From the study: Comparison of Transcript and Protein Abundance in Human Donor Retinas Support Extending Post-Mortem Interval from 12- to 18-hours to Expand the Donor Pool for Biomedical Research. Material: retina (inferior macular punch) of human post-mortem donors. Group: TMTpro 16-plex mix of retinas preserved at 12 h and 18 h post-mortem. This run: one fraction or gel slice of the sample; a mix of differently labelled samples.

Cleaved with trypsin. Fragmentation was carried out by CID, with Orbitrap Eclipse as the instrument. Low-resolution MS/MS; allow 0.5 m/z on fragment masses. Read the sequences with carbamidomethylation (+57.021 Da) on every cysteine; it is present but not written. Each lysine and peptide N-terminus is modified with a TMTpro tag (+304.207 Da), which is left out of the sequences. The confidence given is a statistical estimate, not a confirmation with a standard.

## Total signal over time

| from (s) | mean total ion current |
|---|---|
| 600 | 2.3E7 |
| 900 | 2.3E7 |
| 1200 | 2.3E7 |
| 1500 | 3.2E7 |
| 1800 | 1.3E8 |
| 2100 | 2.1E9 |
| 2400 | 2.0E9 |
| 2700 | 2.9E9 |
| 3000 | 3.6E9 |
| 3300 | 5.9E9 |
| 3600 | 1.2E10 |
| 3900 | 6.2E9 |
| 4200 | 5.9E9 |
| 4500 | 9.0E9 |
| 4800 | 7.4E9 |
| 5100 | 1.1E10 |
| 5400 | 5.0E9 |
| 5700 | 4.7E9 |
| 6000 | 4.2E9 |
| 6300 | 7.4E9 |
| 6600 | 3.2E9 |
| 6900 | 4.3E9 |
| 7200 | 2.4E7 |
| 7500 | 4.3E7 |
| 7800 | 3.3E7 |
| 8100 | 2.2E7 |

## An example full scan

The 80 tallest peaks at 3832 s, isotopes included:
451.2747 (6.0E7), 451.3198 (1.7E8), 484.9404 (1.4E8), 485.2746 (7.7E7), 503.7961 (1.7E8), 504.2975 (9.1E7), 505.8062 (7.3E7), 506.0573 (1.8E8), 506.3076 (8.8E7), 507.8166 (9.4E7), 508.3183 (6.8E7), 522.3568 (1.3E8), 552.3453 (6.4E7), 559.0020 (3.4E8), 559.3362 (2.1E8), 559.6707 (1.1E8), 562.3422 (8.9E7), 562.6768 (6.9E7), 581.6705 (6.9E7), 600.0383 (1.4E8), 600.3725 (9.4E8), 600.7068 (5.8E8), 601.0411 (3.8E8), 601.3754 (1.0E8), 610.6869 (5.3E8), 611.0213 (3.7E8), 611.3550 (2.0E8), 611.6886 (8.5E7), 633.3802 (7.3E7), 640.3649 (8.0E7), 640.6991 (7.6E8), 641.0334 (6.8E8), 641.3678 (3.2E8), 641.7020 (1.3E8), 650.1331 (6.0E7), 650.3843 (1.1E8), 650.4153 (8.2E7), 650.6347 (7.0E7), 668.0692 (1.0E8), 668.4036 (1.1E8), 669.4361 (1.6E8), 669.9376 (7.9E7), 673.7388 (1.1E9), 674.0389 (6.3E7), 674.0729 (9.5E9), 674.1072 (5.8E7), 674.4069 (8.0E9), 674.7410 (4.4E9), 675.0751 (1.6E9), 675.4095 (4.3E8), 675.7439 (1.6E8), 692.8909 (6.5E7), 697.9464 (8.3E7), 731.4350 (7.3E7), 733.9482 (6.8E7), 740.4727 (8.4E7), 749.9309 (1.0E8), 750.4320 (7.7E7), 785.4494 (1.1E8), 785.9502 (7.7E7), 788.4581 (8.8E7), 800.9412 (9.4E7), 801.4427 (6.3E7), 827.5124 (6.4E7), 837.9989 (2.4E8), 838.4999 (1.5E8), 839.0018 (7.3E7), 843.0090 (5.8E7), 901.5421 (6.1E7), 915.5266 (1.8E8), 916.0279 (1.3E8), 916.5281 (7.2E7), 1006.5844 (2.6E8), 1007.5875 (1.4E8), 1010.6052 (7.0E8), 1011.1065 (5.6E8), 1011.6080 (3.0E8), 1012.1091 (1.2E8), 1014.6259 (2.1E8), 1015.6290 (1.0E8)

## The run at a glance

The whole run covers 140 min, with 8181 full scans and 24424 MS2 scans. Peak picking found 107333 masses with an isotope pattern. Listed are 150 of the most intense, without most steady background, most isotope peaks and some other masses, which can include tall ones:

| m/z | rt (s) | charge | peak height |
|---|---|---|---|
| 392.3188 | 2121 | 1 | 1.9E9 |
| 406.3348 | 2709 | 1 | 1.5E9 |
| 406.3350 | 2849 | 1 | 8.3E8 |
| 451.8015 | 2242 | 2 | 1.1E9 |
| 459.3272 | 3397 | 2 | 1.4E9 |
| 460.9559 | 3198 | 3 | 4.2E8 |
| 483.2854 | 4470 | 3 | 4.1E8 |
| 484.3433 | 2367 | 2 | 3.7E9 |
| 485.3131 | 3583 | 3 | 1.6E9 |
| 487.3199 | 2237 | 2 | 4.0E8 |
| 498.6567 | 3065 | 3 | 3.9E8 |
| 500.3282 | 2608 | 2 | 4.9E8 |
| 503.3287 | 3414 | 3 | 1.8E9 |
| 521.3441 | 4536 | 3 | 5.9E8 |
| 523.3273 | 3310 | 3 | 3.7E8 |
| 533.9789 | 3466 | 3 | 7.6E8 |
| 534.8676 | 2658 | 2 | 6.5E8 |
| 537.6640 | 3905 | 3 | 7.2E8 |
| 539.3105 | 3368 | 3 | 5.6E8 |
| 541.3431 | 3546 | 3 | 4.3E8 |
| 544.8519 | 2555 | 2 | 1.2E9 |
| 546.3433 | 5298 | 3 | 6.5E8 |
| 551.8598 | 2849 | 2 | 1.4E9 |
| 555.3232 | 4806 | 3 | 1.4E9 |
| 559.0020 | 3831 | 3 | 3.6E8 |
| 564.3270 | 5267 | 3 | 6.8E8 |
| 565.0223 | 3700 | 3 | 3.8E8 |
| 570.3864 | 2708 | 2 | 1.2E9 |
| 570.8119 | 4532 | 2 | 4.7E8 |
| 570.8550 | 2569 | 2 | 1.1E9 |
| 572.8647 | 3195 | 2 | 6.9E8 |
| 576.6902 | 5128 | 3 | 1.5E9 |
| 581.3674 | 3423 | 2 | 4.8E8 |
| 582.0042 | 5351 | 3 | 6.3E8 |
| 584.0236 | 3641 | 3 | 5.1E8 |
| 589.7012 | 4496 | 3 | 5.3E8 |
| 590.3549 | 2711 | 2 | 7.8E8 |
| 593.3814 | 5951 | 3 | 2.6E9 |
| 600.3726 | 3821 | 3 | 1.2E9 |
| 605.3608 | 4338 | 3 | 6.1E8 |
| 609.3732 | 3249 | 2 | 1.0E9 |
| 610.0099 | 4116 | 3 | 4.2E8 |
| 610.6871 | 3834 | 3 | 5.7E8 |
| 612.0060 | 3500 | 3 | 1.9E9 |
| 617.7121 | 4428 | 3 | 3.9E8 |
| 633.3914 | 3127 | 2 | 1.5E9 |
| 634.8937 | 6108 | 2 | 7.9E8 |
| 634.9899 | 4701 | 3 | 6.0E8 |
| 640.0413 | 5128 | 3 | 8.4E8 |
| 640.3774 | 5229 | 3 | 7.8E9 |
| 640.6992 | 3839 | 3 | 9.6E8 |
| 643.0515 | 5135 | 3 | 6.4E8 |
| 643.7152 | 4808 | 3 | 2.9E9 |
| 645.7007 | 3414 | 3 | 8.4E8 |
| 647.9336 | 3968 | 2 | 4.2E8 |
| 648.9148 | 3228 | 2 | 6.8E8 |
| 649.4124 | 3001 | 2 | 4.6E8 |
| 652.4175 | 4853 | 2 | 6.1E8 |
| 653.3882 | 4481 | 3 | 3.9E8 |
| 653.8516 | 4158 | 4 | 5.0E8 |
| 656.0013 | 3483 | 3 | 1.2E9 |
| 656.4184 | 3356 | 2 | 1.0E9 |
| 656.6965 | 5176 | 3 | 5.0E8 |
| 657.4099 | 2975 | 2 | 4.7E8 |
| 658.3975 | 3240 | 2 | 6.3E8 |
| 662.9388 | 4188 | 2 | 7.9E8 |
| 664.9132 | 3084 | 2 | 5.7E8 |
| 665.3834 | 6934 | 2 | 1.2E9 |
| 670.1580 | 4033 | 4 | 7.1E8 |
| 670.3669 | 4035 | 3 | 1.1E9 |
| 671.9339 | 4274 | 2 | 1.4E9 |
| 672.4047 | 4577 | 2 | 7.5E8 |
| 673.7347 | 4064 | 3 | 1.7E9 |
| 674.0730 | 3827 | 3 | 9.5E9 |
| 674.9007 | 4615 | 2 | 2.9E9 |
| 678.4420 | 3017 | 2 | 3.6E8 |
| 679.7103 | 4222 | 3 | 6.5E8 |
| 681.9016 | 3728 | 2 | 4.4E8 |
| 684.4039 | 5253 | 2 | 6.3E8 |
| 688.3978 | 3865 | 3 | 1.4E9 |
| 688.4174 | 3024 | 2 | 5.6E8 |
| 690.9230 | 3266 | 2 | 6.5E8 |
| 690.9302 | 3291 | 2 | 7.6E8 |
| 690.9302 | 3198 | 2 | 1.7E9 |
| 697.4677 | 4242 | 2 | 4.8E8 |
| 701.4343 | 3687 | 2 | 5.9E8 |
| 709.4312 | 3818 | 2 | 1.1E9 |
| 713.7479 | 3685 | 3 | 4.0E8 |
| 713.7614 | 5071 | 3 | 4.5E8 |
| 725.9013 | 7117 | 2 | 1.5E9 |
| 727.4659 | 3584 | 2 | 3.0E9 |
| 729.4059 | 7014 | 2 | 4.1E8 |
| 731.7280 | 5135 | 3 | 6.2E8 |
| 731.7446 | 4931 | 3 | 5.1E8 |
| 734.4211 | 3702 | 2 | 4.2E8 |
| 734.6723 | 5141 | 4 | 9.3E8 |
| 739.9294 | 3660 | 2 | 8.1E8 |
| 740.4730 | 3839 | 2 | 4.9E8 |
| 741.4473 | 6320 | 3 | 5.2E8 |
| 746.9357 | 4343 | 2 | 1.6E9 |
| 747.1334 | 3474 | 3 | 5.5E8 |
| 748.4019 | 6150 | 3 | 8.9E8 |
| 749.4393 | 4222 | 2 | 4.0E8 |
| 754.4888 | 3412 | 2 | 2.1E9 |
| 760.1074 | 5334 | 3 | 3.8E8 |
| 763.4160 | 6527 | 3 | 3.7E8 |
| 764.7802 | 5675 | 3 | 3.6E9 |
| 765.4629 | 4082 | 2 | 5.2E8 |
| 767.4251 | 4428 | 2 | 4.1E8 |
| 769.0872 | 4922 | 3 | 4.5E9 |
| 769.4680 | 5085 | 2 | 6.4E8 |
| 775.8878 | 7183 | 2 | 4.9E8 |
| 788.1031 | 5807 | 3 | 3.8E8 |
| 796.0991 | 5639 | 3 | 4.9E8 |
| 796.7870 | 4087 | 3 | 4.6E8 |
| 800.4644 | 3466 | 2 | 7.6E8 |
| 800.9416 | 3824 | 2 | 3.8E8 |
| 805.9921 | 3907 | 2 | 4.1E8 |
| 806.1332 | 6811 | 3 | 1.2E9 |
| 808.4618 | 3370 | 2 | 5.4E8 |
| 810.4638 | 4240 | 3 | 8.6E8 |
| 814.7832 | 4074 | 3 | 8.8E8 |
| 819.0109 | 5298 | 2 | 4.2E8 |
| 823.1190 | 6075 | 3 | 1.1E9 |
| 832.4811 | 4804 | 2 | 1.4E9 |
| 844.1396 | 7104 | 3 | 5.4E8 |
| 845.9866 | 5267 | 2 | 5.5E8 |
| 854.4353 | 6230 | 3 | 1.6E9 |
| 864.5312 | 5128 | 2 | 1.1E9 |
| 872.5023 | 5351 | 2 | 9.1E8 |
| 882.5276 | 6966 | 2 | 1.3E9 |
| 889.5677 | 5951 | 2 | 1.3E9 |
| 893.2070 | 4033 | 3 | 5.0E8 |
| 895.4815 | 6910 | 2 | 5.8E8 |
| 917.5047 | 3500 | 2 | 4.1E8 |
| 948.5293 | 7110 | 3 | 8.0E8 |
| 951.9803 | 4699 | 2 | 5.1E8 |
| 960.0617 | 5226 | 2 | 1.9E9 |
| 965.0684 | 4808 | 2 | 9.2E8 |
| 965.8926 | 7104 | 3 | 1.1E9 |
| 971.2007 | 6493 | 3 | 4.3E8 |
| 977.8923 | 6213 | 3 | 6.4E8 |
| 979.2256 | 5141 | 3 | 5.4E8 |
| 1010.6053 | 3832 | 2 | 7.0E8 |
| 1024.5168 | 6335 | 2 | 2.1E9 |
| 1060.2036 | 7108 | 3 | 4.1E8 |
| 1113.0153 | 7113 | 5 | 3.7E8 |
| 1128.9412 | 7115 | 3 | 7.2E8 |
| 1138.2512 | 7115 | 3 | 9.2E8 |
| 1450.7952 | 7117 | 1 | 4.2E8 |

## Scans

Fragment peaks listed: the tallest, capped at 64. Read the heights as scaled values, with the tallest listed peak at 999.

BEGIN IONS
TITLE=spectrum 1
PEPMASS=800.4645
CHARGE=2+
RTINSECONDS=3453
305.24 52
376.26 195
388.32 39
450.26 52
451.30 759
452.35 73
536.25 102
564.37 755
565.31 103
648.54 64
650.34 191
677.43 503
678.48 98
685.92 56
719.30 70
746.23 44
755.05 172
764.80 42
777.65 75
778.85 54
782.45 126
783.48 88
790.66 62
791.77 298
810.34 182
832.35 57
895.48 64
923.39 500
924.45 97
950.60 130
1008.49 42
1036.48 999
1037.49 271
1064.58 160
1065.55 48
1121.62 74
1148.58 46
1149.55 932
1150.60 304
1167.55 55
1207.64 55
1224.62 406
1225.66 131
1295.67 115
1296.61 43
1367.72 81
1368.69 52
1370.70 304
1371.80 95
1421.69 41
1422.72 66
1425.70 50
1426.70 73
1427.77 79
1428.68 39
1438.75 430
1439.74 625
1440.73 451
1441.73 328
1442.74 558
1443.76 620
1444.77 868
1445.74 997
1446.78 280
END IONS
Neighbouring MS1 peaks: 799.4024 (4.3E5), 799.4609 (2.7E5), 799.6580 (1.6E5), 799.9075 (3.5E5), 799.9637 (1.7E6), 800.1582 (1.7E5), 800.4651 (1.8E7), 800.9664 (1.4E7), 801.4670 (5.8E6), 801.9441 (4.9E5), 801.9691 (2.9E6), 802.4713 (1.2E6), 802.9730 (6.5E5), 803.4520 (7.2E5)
Sequence: ACNCLLLK
Estimated confidence: 99%
Fragment ions: 451.30 y1, 564.37 y2, 677.43 y3, 790.66 y4, 950.60 y5, 1064.58 y6, 1224.62 y7, 376.26 b1, 536.25 b2, 650.34 b3, 810.34 b4, 923.39 b5, 1036.48 b6, 1149.55 b7, 1207.64 y7-NH3, 895.48 a5, 1008.49 a6, 1121.62 a7, 452.35 y1 13C, 565.31 y2 13C, 678.48 y3 13C, 924.45 b5 13C, 1037.49 b6 13C, 1065.55 y6 13C, 1150.60 b7 13C, 1225.66 y7 13C

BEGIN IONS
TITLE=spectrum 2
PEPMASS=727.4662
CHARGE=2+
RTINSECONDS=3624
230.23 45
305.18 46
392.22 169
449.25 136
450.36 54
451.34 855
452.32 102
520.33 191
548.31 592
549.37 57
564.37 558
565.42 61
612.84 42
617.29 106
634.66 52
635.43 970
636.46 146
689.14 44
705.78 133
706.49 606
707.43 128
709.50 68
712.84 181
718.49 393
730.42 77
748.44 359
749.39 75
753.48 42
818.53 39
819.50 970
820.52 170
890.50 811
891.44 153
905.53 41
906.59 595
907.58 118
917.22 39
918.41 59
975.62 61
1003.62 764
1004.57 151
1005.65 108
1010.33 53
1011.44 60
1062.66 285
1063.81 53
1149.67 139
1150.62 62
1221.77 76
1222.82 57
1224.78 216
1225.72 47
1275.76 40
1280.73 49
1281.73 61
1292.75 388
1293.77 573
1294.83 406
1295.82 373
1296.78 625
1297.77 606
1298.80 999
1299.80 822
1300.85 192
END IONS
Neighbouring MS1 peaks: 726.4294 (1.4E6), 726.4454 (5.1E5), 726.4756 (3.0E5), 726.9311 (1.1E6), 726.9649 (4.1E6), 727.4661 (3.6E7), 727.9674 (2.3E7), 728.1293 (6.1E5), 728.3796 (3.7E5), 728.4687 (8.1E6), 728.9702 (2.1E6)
Sequence: SGVSLAALK
Estimated confidence: 99%
Fragment ions: 451.34 y1, 564.37 y2, 635.43 y3, 706.49 y4, 906.59 y6, 1005.65 y7, 1062.66 y8, 392.22 b1, 449.25 b2, 548.31 b3, 748.44 b5, 890.50 b7, 1003.62 b8, 730.42 b5-H2O, 520.33 a3, 975.62 a8, 617.29 b4-H2O or y3-H2O, 819.50 y5 or b6, 718.49 p-H2O²⁺, 450.36 b2 13C, 452.32 y1 13C, 549.37 b3 13C, 565.42 y2 13C, 636.46 y3 13C, 707.43 y4 13C, 749.39 b5 13C, 891.44 b7 13C, 907.58 y6 13C, 1004.57 b8 13C, 1063.81 y8 13C

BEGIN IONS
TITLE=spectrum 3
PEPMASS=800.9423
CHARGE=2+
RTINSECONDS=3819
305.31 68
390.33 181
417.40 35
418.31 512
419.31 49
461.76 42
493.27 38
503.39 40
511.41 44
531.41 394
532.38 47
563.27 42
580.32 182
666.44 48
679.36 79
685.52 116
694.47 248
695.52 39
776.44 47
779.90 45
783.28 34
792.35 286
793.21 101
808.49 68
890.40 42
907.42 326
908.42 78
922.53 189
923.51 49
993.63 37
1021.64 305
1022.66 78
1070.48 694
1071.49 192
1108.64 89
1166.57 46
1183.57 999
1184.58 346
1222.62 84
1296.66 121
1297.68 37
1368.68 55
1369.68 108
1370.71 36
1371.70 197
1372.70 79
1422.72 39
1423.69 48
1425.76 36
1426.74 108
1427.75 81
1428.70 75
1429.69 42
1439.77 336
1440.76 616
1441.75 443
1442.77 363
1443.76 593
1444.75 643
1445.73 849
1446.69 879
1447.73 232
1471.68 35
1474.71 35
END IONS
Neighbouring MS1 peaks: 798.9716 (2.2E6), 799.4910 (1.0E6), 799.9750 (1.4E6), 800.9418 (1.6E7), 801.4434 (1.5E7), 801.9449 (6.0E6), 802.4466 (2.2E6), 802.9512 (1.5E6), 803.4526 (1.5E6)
Sequence: LLYNNVSNFGR
Estimated confidence: 99%
Fragment ions: 493.27 y4, 580.32 y5, 679.36 y6, 907.42 y8, 1070.48 y9, 1183.57 y10, 418.31 b1, 531.41 b2, 694.47 b3, 808.49 b4, 922.53 b5, 1021.64 b6, 1108.64 b7, 1222.62 b8, 1369.68 b9, 1426.74 b10, 563.27 y5-NH3, 776.44 y7-NH3, 890.40 y8-NH3, 1166.57 y10-NH3, 390.33 a1, 503.39 a2, 666.44 a3, 993.63 a6, 419.31 b1 13C, 532.38 b2 13C, 695.52 b3 13C, 908.42 y8 13C, 923.51 b5 13C, 1022.66 b6 13C, 1071.49 y9 13C, 1184.58 y10 13C, 1370.71 b9 13C, 1427.75 b10 13C

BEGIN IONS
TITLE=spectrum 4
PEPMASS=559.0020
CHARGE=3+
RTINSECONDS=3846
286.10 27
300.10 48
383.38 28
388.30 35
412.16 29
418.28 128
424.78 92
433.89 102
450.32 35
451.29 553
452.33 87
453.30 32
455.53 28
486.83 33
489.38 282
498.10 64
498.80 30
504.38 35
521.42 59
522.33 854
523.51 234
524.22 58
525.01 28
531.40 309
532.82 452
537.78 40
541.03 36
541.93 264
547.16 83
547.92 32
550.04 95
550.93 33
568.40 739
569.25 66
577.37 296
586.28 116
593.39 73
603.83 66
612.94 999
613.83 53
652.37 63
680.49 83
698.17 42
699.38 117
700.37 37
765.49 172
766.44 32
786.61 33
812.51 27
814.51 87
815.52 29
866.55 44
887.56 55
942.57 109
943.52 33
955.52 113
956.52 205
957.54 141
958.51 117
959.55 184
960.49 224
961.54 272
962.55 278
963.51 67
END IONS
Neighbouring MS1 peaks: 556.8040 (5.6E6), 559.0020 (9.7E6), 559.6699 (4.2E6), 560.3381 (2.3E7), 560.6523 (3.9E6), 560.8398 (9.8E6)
Sequence: FTVLTESAAK
Estimated confidence: 99%
Fragment ions: 451.29 y1, 522.33 y2, 593.39 y3, 680.49 y4, 652.37 b3, 765.49 b4, 866.55 b5, 433.89 b5²⁺, 541.93 b7²⁺, 577.37 b8²⁺, 424.78 b5-H2O²⁺, 489.38 b6-H2O²⁺, 532.82 b7-H2O²⁺, 568.40 b8-H2O²⁺, 523.51 y2 13C, 766.44 b4 13C

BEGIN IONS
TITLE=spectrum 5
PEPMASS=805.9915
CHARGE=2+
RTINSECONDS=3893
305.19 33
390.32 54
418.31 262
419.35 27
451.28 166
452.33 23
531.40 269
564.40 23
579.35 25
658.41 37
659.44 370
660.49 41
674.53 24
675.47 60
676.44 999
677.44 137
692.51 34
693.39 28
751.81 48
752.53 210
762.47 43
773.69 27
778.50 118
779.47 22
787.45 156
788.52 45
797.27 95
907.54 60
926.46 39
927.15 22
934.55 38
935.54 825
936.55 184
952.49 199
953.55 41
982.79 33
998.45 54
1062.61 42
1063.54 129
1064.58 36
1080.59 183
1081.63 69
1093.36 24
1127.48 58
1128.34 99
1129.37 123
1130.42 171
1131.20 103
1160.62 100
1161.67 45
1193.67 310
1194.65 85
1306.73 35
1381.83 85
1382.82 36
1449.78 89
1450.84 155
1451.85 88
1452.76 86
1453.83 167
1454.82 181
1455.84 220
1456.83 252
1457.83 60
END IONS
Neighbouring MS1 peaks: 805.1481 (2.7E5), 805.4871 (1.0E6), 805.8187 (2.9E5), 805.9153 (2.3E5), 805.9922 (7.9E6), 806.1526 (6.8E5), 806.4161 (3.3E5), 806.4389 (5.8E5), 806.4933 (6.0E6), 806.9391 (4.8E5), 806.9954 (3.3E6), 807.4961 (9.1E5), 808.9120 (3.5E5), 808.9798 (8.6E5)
Sequence: LIQFEPQK
Estimated confidence: 99%
Fragment ions: 451.28 y1, 579.35 y2, 676.44 y3, 952.49 y5, 1080.59 y6, 1193.67 y7, 418.31 b1, 531.40 b2, 659.44 b3, 935.54 b5, 1160.62 b7, 658.41 y3-H2O, 787.45 y4-H2O, 934.55 y5-H2O, 1062.61 y6-H2O, 1063.54 y6-NH3, 390.32 a1, 778.50 a4, 907.54 a5, 797.27 p-H2O²⁺, 419.35 b1 13C, 452.33 y1 13C, 660.49 b3 13C, 677.44 y3 13C, 936.55 b5 13C, 953.55 y5 13C, 1064.58 y6-NH3 13C, 1081.63 y6 13C, 1161.67 b7 13C, 1194.65 y7 13C

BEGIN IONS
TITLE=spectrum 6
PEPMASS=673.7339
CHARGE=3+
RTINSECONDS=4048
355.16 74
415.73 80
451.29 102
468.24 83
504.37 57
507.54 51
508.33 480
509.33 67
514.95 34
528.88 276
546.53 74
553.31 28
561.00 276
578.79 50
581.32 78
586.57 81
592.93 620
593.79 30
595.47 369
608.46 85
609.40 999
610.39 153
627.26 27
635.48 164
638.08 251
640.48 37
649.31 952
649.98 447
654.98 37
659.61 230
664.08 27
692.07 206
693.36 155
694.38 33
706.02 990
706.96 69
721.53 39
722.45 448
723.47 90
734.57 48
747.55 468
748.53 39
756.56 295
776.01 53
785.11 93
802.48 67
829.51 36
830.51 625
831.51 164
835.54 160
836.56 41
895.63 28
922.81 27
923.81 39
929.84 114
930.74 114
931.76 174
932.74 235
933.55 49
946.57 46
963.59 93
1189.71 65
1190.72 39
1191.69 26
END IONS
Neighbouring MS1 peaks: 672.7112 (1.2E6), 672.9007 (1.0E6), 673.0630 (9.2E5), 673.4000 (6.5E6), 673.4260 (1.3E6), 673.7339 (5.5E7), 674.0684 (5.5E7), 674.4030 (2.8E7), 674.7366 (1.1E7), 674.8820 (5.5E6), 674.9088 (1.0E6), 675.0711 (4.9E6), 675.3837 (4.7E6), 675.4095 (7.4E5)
Sequence: QLFHPEQLITGK
Estimated confidence: 70%
Lower-ranked matches: QIFHPEQLITGK [25%]
Fragment ions (first sequence): 451.29 y1, 508.33 y2, 609.40 y3, 722.45 y4, 835.54 y5, 963.59 y6, 1189.71 y8, 595.47 y8²⁺, 664.08 y9²⁺, 693.36 b3, 830.51 b4, 415.73 b4²⁺, 528.88 b6²⁺, 592.93 b7²⁺, 649.31 b8²⁺, 706.02 b9²⁺, 756.56 b10²⁺, 946.57 y6-NH3, 586.57 y8-H2O²⁺, 747.55 b10-H2O²⁺, 802.48 a4, 785.11 b11²⁺ or y11-H2O²⁺, 509.33 y2 13C, 610.39 y3 13C, 694.38 b3 13C, 723.47 y4 13C, 831.51 b4 13C, 836.56 y5 13C, 1190.72 y8 13C

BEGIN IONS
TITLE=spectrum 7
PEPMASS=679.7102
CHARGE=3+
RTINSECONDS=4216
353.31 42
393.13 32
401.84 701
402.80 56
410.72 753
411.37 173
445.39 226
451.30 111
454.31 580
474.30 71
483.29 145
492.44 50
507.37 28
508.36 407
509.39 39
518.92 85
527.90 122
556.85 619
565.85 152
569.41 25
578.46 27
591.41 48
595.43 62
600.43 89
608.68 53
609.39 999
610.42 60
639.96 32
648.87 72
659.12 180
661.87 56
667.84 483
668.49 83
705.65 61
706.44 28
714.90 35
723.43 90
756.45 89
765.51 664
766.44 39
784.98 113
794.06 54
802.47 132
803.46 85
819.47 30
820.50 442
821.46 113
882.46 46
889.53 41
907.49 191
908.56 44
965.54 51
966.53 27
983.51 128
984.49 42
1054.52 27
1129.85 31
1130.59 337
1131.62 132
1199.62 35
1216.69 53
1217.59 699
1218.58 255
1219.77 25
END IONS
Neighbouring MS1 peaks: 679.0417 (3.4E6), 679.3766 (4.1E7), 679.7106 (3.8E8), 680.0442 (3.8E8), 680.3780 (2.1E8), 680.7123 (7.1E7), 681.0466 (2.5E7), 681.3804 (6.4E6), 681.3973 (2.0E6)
Sequence: LTFDTTFSPNTGK
Estimated confidence: 99%
Fragment ions: 451.30 y1, 508.36 y2, 609.39 y3, 723.43 y4, 820.50 y5, 410.72 y5²⁺, 907.49 y6, 454.31 y6²⁺, 1054.52 y7, 527.90 y7²⁺, 578.46 y8²⁺, 882.46 b5, 983.51 b6, 492.44 b6²⁺, 1130.59 b7, 565.85 b7²⁺, 1217.59 b8, 714.90 b10²⁺, 765.51 b11²⁺, 794.06 b12²⁺, 591.41 y3-H2O, 802.47 y5-H2O, 889.53 y6-H2O, 445.39 y6-H2O²⁺, 518.92 y7-H2O²⁺, 965.54 b6-H2O, 483.29 b6-H2O²⁺, 556.85 b7-H2O²⁺, 1199.62 b8-H2O, 600.43 b8-H2O²⁺, 648.87 b9-H2O²⁺, 756.45 b11-H2O²⁺, 784.98 b12-H2O²⁺, 509.39 y2 13C, 610.42 y3 13C, 821.46 y5 13C, 908.56 y6 13C, 966.53 b6-H2O 13C, 984.49 b6 13C, 1131.62 b7 13C, 1218.58 b8 13C

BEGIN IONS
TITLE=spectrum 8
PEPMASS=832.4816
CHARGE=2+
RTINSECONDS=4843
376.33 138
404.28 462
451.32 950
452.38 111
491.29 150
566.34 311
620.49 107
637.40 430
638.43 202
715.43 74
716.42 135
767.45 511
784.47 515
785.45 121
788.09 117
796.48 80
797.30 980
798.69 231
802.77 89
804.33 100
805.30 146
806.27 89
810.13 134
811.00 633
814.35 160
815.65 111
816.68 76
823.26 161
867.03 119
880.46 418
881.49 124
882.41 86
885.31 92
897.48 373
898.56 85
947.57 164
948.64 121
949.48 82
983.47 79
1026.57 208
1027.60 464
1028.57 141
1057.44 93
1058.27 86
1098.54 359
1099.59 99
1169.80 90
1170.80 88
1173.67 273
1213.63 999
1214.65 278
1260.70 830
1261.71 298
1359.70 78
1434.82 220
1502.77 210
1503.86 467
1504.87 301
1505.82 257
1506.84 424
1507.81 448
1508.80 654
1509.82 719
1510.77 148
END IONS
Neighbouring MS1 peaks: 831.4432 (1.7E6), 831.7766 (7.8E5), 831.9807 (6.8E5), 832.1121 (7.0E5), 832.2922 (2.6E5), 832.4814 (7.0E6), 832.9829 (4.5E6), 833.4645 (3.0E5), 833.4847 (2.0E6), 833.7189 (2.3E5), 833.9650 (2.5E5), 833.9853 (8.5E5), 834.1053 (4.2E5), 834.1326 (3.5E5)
Sequence: VSFELFADK
Estimated confidence: 99%
Fragment ions: 451.32 y1, 566.34 y2, 637.40 y3, 784.47 y4, 897.48 y5, 1026.57 y6, 1173.67 y7, 1260.70 y8, 404.28 b1, 491.29 b2, 638.43 b3, 767.45 b4, 880.46 b5, 1027.60 b6, 1098.54 b7, 1213.63 b8, 376.33 a1, 620.49 b3-H2O or y3-NH3, 452.38 y1 13C, 785.45 y4 13C, 881.49 b5 13C, 898.56 y5 13C, 1028.57 b6 13C, 1099.59 b7 13C, 1214.65 b8 13C, 1261.71 y8 13C

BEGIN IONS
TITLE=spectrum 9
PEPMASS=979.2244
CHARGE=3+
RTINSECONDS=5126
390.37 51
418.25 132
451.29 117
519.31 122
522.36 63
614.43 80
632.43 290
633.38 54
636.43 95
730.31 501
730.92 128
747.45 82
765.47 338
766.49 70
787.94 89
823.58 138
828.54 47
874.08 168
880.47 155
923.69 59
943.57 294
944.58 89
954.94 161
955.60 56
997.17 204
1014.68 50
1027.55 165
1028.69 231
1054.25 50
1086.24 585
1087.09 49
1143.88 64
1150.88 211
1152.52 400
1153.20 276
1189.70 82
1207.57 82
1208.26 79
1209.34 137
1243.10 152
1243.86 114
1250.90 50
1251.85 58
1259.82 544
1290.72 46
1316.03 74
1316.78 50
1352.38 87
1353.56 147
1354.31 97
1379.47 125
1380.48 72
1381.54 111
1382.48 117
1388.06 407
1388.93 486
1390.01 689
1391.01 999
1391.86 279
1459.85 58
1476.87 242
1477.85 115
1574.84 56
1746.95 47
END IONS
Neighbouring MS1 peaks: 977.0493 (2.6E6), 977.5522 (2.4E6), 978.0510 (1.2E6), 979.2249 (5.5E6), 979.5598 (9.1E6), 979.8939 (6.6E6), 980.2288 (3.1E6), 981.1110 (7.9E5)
Sequence: ITLPVDFVTADKFDENAK
Estimated confidence: 99%
Fragment ions: 451.29 y1, 522.36 y2, 636.43 y3, 765.47 y4, 880.47 y5, 1027.55 y6, 1459.85 y7, 1574.84 y8, 787.94 y8²⁺, 823.58 y9²⁺, 1746.95 y10, 874.08 y10²⁺, 923.69 y11²⁺, 997.17 y12²⁺, 1152.52 y15²⁺, 1209.34 y16²⁺, 1259.82 y17²⁺, 418.25 b1, 519.31 b2, 632.43 b3, 828.54 b5, 943.57 b6, 1189.70 b8, 1290.72 b9, 1476.87 b11, 954.94 b12²⁺, 1028.69 b13²⁺, 1086.24 b14²⁺, 1150.88 b15²⁺, 1207.57 b16²⁺, 1243.10 b17²⁺, 747.45 y4-H2O, 1250.90 y17-H2O²⁺, 614.43 b3-H2O, 390.37 a1, 633.38 b3 13C, 766.49 y4 13C, 944.58 b6 13C, 1477.85 b11 13C

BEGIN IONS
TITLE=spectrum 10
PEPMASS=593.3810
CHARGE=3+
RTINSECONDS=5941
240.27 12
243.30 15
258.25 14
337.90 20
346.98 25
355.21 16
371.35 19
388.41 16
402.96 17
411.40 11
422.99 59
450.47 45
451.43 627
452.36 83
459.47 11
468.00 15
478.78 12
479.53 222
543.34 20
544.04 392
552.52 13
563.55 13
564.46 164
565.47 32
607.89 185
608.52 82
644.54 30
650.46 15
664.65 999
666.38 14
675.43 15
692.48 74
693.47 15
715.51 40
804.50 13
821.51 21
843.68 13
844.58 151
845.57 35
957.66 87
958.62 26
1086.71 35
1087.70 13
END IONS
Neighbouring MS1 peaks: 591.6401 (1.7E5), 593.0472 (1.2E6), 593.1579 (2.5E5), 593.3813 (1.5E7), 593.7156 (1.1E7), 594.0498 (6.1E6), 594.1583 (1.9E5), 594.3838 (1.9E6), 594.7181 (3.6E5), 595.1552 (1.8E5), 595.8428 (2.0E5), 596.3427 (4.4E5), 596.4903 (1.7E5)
Sequence: ILLAELEQLK
Estimated confidence: 99%
Fragment ions: 451.43 y1, 564.46 y2, 692.48 y3, 346.98 y3²⁺, 821.51 y4, 644.54 b3, 715.51 b4, 844.58 b5, 422.99 b5²⁺, 957.66 b6, 479.53 b6²⁺, 1086.71 b7, 544.04 b7²⁺, 607.89 b8²⁺, 664.65 b9²⁺, 452.36 y1 13C, 565.47 y2 13C, 693.47 y3 13C, 845.57 b5 13C, 958.62 b6 13C, 1087.70 b7 13C

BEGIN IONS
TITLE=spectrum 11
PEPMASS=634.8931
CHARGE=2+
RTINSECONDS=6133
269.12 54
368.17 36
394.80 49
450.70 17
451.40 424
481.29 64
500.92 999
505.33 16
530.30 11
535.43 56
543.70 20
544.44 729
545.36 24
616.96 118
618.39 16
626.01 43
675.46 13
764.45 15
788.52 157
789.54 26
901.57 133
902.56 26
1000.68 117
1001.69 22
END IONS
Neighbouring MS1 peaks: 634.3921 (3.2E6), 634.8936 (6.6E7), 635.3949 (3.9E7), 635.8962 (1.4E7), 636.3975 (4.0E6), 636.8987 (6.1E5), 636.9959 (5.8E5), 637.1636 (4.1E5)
Sequence: TVLGILVSY
Estimated confidence: 99%
Fragment ions: 269.12 y2, 368.17 y3, 481.29 y4, 764.45 y7, 505.33 b2, 618.39 b3, 675.46 b4, 788.52 b5, 901.57 b6, 1000.68 b7, 626.01 p-H2O²⁺, 789.54 b5 13C, 902.56 b6 13C, 1001.69 b7 13C

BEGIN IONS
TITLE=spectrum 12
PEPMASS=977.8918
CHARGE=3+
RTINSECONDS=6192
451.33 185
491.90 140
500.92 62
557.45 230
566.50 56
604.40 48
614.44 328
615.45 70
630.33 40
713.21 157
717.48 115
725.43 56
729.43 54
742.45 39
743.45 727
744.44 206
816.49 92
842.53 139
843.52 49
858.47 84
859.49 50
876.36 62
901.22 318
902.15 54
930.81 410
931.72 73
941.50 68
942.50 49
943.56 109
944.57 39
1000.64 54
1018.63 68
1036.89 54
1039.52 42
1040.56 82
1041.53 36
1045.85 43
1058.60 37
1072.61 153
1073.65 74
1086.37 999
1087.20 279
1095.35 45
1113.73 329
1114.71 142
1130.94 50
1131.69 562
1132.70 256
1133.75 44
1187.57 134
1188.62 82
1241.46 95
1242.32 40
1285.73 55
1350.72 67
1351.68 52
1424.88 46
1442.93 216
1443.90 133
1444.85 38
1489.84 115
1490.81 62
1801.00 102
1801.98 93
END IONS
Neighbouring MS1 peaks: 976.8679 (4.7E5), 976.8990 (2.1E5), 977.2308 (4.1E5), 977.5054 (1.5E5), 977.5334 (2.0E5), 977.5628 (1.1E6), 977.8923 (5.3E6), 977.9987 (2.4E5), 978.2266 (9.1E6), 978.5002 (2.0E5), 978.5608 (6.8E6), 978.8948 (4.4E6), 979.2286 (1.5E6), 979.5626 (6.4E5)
Sequence: LGEIVTTIPTIGFNVETVEYK
Estimated confidence: 99%
Fragment ions: 451.33 y1, 614.44 y2, 743.45 y3, 842.53 y4, 943.56 y5, 1072.61 y6, 1285.73 y8, 1489.84 y10, 1801.00 y13, 901.22 y13²⁺, 1058.60 y16²⁺, 604.40 b3, 717.48 b4, 816.49 b5, 1018.63 b7, 1131.69 b8, 1442.93 b11, 930.81 b15²⁺, 1045.85 b17²⁺, 1095.35 b18²⁺, 1241.46 b20²⁺, 725.43 y3-H2O, 1000.64 b7-H2O, 1113.73 b8-H2O, 1424.88 b11-H2O, 713.21 b11-H2O²⁺, 1086.37 b18-H2O²⁺, 615.45 y2 13C, 744.44 y3 13C, 944.57 y5 13C, 1073.65 y6 13C, 1114.71 b8-H2O 13C, 1132.70 b8 13C, 1443.90 b11 13C, 1490.81 y10 13C, 1801.98 y13 13C

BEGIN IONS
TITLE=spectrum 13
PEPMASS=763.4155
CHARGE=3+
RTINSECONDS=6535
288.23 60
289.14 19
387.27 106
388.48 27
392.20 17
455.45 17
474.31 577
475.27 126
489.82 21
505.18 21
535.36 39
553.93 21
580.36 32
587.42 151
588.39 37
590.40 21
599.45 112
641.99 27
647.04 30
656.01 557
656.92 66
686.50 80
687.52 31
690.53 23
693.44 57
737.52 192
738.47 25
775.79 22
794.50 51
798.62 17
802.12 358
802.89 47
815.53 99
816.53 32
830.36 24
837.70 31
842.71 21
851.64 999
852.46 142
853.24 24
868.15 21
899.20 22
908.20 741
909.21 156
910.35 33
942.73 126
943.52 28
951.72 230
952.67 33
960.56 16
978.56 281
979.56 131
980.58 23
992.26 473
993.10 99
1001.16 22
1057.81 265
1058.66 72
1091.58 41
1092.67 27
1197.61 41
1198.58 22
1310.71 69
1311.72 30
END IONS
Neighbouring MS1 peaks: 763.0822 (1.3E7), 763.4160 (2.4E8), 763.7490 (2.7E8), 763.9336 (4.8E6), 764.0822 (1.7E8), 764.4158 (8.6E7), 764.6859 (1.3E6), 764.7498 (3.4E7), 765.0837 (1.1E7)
Sequence: FQLTDCQIYEVLSVIR
Estimated confidence: 99%
Fragment ions: 288.23 y2, 387.27 y3, 474.31 y4, 587.42 y5, 686.50 y6, 815.53 y7, 978.56 y8, 489.82 y8²⁺, 1091.58 y9, 690.53 y11²⁺, 580.36 b2, 693.44 b3, 794.50 b4, 1197.61 b7, 599.45 b7²⁺, 1310.71 b8, 656.01 b8²⁺, 737.52 b9²⁺, 802.12 b10²⁺, 851.64 b11²⁺, 908.20 b12²⁺, 951.72 b13²⁺, 1001.16 b14²⁺, 1057.81 b15²⁺, 942.73 b13-H2O²⁺, 992.26 b14-H2O²⁺, 475.27 y4 13C, 588.39 y5 13C, 687.52 y6 13C, 816.53 y7 13C, 979.56 y8 13C, 1092.67 y9 13C, 1198.58 b7 13C, 1311.72 b8 13C

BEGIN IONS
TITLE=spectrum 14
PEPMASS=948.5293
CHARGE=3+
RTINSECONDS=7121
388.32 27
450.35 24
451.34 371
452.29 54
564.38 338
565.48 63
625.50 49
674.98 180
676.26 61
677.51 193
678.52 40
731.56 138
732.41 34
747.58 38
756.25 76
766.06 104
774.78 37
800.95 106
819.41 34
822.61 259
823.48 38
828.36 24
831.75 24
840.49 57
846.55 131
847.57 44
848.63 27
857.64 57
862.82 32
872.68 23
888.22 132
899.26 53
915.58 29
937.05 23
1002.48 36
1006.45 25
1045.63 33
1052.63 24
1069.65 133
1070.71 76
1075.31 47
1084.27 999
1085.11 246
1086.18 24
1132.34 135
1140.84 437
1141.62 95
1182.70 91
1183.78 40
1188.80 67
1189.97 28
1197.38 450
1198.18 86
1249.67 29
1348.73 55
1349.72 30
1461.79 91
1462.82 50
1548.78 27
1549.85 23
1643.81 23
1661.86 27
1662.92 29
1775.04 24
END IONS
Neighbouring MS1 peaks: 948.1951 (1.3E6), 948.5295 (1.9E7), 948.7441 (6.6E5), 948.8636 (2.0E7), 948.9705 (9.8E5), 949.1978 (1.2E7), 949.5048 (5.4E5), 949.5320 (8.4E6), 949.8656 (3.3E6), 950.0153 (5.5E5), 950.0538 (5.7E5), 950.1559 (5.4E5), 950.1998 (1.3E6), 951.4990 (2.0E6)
Sequence: ELEAVCQDVLSLLDNYLIK
Estimated confidence: 99%
Fragment ions: 451.34 y1, 564.38 y2, 677.51 y3, 840.49 y4, 1069.65 y6, 1182.70 y7, 676.26 b3, 747.58 b4, 846.55 b5, 1006.45 b6, 1249.67 b8, 1348.73 b9, 674.98 b9²⁺, 1461.79 b10, 731.56 b10²⁺, 1548.78 b11, 1661.86 b12, 1775.04 b13, 888.22 b13²⁺, 1002.48 b15²⁺, 1084.27 b16²⁺, 1140.84 b17²⁺, 1197.38 b18²⁺, 1052.63 y6-NH3, 766.06 b11-H2O²⁺, 822.61 b12-H2O²⁺ or y4-H2O, 452.29 y1 13C, 565.48 y2 13C, 678.52 y3 13C, 847.57 b5 13C, 1070.71 y6 13C, 1183.78 y7 13C, 1349.72 b9 13C, 1462.82 b10 13C, 1549.85 b11 13C, 1662.92 b12 13C

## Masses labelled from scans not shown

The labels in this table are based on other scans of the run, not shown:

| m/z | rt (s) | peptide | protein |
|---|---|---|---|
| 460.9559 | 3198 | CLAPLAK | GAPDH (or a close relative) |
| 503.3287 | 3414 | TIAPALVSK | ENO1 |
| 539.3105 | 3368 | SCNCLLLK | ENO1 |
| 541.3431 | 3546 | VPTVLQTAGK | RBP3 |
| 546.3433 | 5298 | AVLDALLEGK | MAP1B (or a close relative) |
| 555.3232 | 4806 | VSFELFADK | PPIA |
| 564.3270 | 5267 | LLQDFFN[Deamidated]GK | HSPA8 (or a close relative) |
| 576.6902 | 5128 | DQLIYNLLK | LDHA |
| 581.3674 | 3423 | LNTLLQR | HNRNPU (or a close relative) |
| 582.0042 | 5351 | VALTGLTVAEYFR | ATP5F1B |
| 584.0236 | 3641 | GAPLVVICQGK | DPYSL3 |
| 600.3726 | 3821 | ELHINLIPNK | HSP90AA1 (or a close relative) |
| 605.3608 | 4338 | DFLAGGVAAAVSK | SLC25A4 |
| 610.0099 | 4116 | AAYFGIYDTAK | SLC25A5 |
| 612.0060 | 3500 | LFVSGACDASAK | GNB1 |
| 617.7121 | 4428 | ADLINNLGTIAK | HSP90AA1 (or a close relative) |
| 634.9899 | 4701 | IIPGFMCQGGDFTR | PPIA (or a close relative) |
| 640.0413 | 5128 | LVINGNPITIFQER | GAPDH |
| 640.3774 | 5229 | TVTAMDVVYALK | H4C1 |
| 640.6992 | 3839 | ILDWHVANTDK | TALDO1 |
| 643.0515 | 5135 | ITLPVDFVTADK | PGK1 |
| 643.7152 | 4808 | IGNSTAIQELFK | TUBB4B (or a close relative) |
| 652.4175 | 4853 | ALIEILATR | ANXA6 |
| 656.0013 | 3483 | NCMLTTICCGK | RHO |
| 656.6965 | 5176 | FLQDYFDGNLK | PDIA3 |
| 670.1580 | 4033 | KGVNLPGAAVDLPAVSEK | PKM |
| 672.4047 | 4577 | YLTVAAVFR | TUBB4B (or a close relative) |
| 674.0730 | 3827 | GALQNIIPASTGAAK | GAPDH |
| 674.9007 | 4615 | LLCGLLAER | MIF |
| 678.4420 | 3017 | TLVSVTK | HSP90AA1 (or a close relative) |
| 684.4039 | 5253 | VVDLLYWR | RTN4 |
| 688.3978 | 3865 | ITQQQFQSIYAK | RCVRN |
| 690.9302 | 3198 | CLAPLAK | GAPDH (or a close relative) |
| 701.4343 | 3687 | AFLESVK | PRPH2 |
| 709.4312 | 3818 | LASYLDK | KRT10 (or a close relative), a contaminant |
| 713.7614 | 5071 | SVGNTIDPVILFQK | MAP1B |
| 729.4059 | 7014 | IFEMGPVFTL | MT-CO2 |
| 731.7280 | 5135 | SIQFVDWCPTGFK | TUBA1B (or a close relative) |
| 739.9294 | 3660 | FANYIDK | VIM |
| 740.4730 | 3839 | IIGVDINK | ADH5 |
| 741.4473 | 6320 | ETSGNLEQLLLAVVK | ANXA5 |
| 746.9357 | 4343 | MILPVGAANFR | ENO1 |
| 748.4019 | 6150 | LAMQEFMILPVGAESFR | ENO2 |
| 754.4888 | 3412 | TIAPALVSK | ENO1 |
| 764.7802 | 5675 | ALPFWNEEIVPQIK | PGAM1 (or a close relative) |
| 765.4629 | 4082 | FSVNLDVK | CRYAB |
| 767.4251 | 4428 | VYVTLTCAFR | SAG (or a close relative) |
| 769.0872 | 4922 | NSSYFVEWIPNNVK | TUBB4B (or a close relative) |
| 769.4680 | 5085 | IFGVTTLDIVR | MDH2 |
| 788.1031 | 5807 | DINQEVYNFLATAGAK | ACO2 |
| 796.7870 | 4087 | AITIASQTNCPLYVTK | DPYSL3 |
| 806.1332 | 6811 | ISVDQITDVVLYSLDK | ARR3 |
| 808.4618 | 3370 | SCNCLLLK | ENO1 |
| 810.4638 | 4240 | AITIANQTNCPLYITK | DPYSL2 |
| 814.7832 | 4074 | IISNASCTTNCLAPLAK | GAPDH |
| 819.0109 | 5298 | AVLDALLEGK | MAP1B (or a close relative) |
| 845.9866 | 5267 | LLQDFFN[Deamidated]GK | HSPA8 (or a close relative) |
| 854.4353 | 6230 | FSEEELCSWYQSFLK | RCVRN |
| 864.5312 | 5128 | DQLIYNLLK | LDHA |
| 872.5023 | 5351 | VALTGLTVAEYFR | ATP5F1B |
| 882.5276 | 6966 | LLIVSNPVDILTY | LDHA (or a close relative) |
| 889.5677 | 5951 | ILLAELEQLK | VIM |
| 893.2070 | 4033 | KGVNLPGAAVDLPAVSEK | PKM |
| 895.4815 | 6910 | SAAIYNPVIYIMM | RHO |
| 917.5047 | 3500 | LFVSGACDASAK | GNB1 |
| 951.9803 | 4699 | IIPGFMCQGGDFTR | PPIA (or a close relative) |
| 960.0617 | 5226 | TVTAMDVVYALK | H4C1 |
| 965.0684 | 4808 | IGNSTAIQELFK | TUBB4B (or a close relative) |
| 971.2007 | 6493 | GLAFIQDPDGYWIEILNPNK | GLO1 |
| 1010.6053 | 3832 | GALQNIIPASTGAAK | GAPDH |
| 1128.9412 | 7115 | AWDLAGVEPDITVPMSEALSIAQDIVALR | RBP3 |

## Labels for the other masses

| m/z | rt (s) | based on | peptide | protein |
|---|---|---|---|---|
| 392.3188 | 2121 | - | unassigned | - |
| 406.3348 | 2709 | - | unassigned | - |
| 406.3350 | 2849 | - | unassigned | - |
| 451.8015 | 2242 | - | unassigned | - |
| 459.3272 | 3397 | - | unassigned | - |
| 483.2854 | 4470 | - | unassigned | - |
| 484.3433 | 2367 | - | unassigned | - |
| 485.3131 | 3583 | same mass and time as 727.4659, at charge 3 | SGVSLAALK | H1-2 (or a close relative) |
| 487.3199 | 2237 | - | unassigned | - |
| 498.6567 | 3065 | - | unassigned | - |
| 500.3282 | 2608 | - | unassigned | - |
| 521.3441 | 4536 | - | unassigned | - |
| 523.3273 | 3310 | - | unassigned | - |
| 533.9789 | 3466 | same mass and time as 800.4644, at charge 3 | ACNCLLLK | ENO2 (or a close relative) |
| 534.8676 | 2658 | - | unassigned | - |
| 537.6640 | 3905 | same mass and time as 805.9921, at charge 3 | LIQFEPQK | RCVRN |
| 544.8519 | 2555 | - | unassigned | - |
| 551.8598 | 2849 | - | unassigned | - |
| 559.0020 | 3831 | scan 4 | FTVLTESAAK | NEFL |
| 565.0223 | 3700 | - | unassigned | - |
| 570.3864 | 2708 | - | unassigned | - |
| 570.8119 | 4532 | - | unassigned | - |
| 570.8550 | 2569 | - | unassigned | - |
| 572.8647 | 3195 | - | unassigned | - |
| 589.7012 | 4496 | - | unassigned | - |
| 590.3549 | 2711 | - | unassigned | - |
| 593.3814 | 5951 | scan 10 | ILLAELEQLK | VIM |
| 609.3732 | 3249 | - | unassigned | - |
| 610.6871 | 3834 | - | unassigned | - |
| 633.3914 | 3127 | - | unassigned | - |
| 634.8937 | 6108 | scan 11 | TVLGILVSY | SAG |
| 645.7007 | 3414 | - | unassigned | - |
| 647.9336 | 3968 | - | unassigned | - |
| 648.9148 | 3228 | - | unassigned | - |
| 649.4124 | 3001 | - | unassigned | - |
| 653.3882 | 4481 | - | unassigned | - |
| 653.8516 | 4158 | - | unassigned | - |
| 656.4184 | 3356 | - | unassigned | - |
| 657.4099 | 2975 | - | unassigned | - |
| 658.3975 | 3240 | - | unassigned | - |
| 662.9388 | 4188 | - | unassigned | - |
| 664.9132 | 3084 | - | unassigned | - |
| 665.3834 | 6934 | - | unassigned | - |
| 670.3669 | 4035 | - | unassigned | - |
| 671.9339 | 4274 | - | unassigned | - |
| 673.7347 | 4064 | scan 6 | QLFHPEQLITGK (I or L uncertain) | TUBA1B (or a close relative) |
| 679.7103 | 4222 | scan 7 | LTFDTTFSPNTGK | VDAC2 |
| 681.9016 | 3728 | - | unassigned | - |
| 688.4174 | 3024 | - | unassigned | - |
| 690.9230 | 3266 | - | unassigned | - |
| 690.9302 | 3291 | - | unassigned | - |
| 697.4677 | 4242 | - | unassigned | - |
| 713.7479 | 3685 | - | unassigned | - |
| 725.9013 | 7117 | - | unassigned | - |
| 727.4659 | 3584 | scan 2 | SGVSLAALK | H1-2 (or a close relative) |
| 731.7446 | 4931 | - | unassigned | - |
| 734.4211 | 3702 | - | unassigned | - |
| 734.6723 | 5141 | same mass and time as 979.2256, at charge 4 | ITLPVDFVTADKFDENAK | PGK1 |
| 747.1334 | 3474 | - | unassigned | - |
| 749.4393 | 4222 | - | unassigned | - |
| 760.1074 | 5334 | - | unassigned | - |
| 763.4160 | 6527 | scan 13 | FQLTDCQIYEVLSVIR | DPYSL2 |
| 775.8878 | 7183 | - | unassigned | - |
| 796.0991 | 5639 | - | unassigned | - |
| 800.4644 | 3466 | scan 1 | ACNCLLLK | ENO2 (or a close relative) |
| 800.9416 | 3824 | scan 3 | LLYNNVSNFGR | CLTC |
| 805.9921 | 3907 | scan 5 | LIQFEPQK | RCVRN |
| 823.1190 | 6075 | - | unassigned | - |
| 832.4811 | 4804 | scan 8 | VSFELFADK | PPIA |
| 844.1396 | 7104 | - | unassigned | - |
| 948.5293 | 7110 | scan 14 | ELEAVCQDVLSLLDNYLIK | YWHAG |
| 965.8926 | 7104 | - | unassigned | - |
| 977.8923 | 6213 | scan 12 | LGEIVTTIPTIGFNVETVEYK | ARF1 (or a close relative) |
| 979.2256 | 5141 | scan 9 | ITLPVDFVTADKFDENAK | PGK1 |
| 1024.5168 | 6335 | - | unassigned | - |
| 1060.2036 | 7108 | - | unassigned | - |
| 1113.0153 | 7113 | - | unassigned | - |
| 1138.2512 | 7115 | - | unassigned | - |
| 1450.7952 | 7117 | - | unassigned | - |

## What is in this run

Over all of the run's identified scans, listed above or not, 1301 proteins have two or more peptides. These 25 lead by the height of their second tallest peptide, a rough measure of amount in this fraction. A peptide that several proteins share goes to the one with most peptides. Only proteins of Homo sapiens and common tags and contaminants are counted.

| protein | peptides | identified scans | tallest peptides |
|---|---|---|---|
| Tubulin beta-4B chain (TUBB4B, P68371) | 31 | 91 | 5.3E9 4.5E9 2.9E9 |
| Glyceraldehyde-3-phosphate dehydrogenase (GAPDH, P04406) | 22 | 54 | 9.5E9 1.7E9 1.6E9 |
| Alpha-enolase (ENO1, P06733) | 19 | 42 | 2.1E9 1.6E9 5.4E8 |
| Recoverin (RCVRN, P35243) | 11 | 28 | 1.6E9 1.4E9 4.1E8 |
| L-lactate dehydrogenase A chain (LDHA, P00338) | 13 | 21 | 1.5E9 1.3E9 3.1E8 |
| Histone H2B type 1-D (H2BC5, P58876) (or a close relative) | 10 | 48 | 5.5E9 1.1E9 3.4E7 |
| Transaldolase (TALDO1, P37837) | 9 | 13 | 1.3E9 9.6E8 7.4E7 |
| Vimentin (VIM, P08670) | 13 | 16 | 2.6E9 8.1E8 4.4E7 |
| Gamma-enolase (ENO2, P09104) | 11 | 25 | 8.9E8 7.6E8 4.5E7 |
| Guanine nucleotide-binding protein G(I)/G(S)/G(T) subunit beta-1 (GNB1, P62873) | 14 | 31 | 1.9E9 7.3E8 7.8E7 |
| Tubulin alpha-1B chain (TUBA1B, P68363) (or a close relative) | 24 | 34 | 1.7E9 6.2E8 1.8E8 |
| Peptidyl-prolyl cis-trans isomerase A (PPIA, P62937) | 4 | 12 | 1.4E9 6.0E8 3.0E7 |
| Rhodopsin (RHO, P08100) | 9 | 18 | 1.2E9 5.8E8 2.2E7 |
| Phosphoglycerate kinase 1 (PGK1, P00558) | 16 | 28 | 6.4E8 5.4E8 1.9E8 |
| Dihydropyrimidinase-related protein 3 (DPYSL3, Q14195) | 9 | 12 | 5.1E8 4.6E8 7.2E7 |
| Microtubule-associated protein 1B (MAP1B, P46821) | 12 | 20 | 6.5E8 4.5E8 2.8E8 |
| Retinol-binding protein 3 (RBP3, P10745) | 30 | 63 | 7.2E8 4.3E8 3.3E8 |
| S-arrestin (SAG, P10523) | 23 | 34 | 7.9E8 4.1E8 1.7E8 |
| Heat shock protein HSP 90-alpha (HSP90AA1, P07900) | 12 | 22 | 1.2E9 3.9E8 3.6E8 |
| Dihydropyrimidinase-related protein 2 (DPYSL2, Q16555) | 6 | 31 | 8.6E8 3.7E8 1.6E8 |
| Annexin A6 (ANXA6, P08133) | 6 | 7 | 6.1E8 2.6E8 1.9E8 |
| Pyruvate kinase PKM (PKM, P14618) | 20 | 32 | 5.0E8 2.5E8 2.1E8 |
| Annexin A5 (ANXA5, P08758) | 4 | 7 | 5.2E8 2.4E8 1.2E7 |
| Histone H3.3 (H3-3A, P84243) | 9 | 22 | 2.8E8 2.2E8 1.8E8 |
| ADP/ATP translocase 1 (SLC25A4, P12235) | 10 | 16 | 6.1E8 2.0E8 1.5E8 |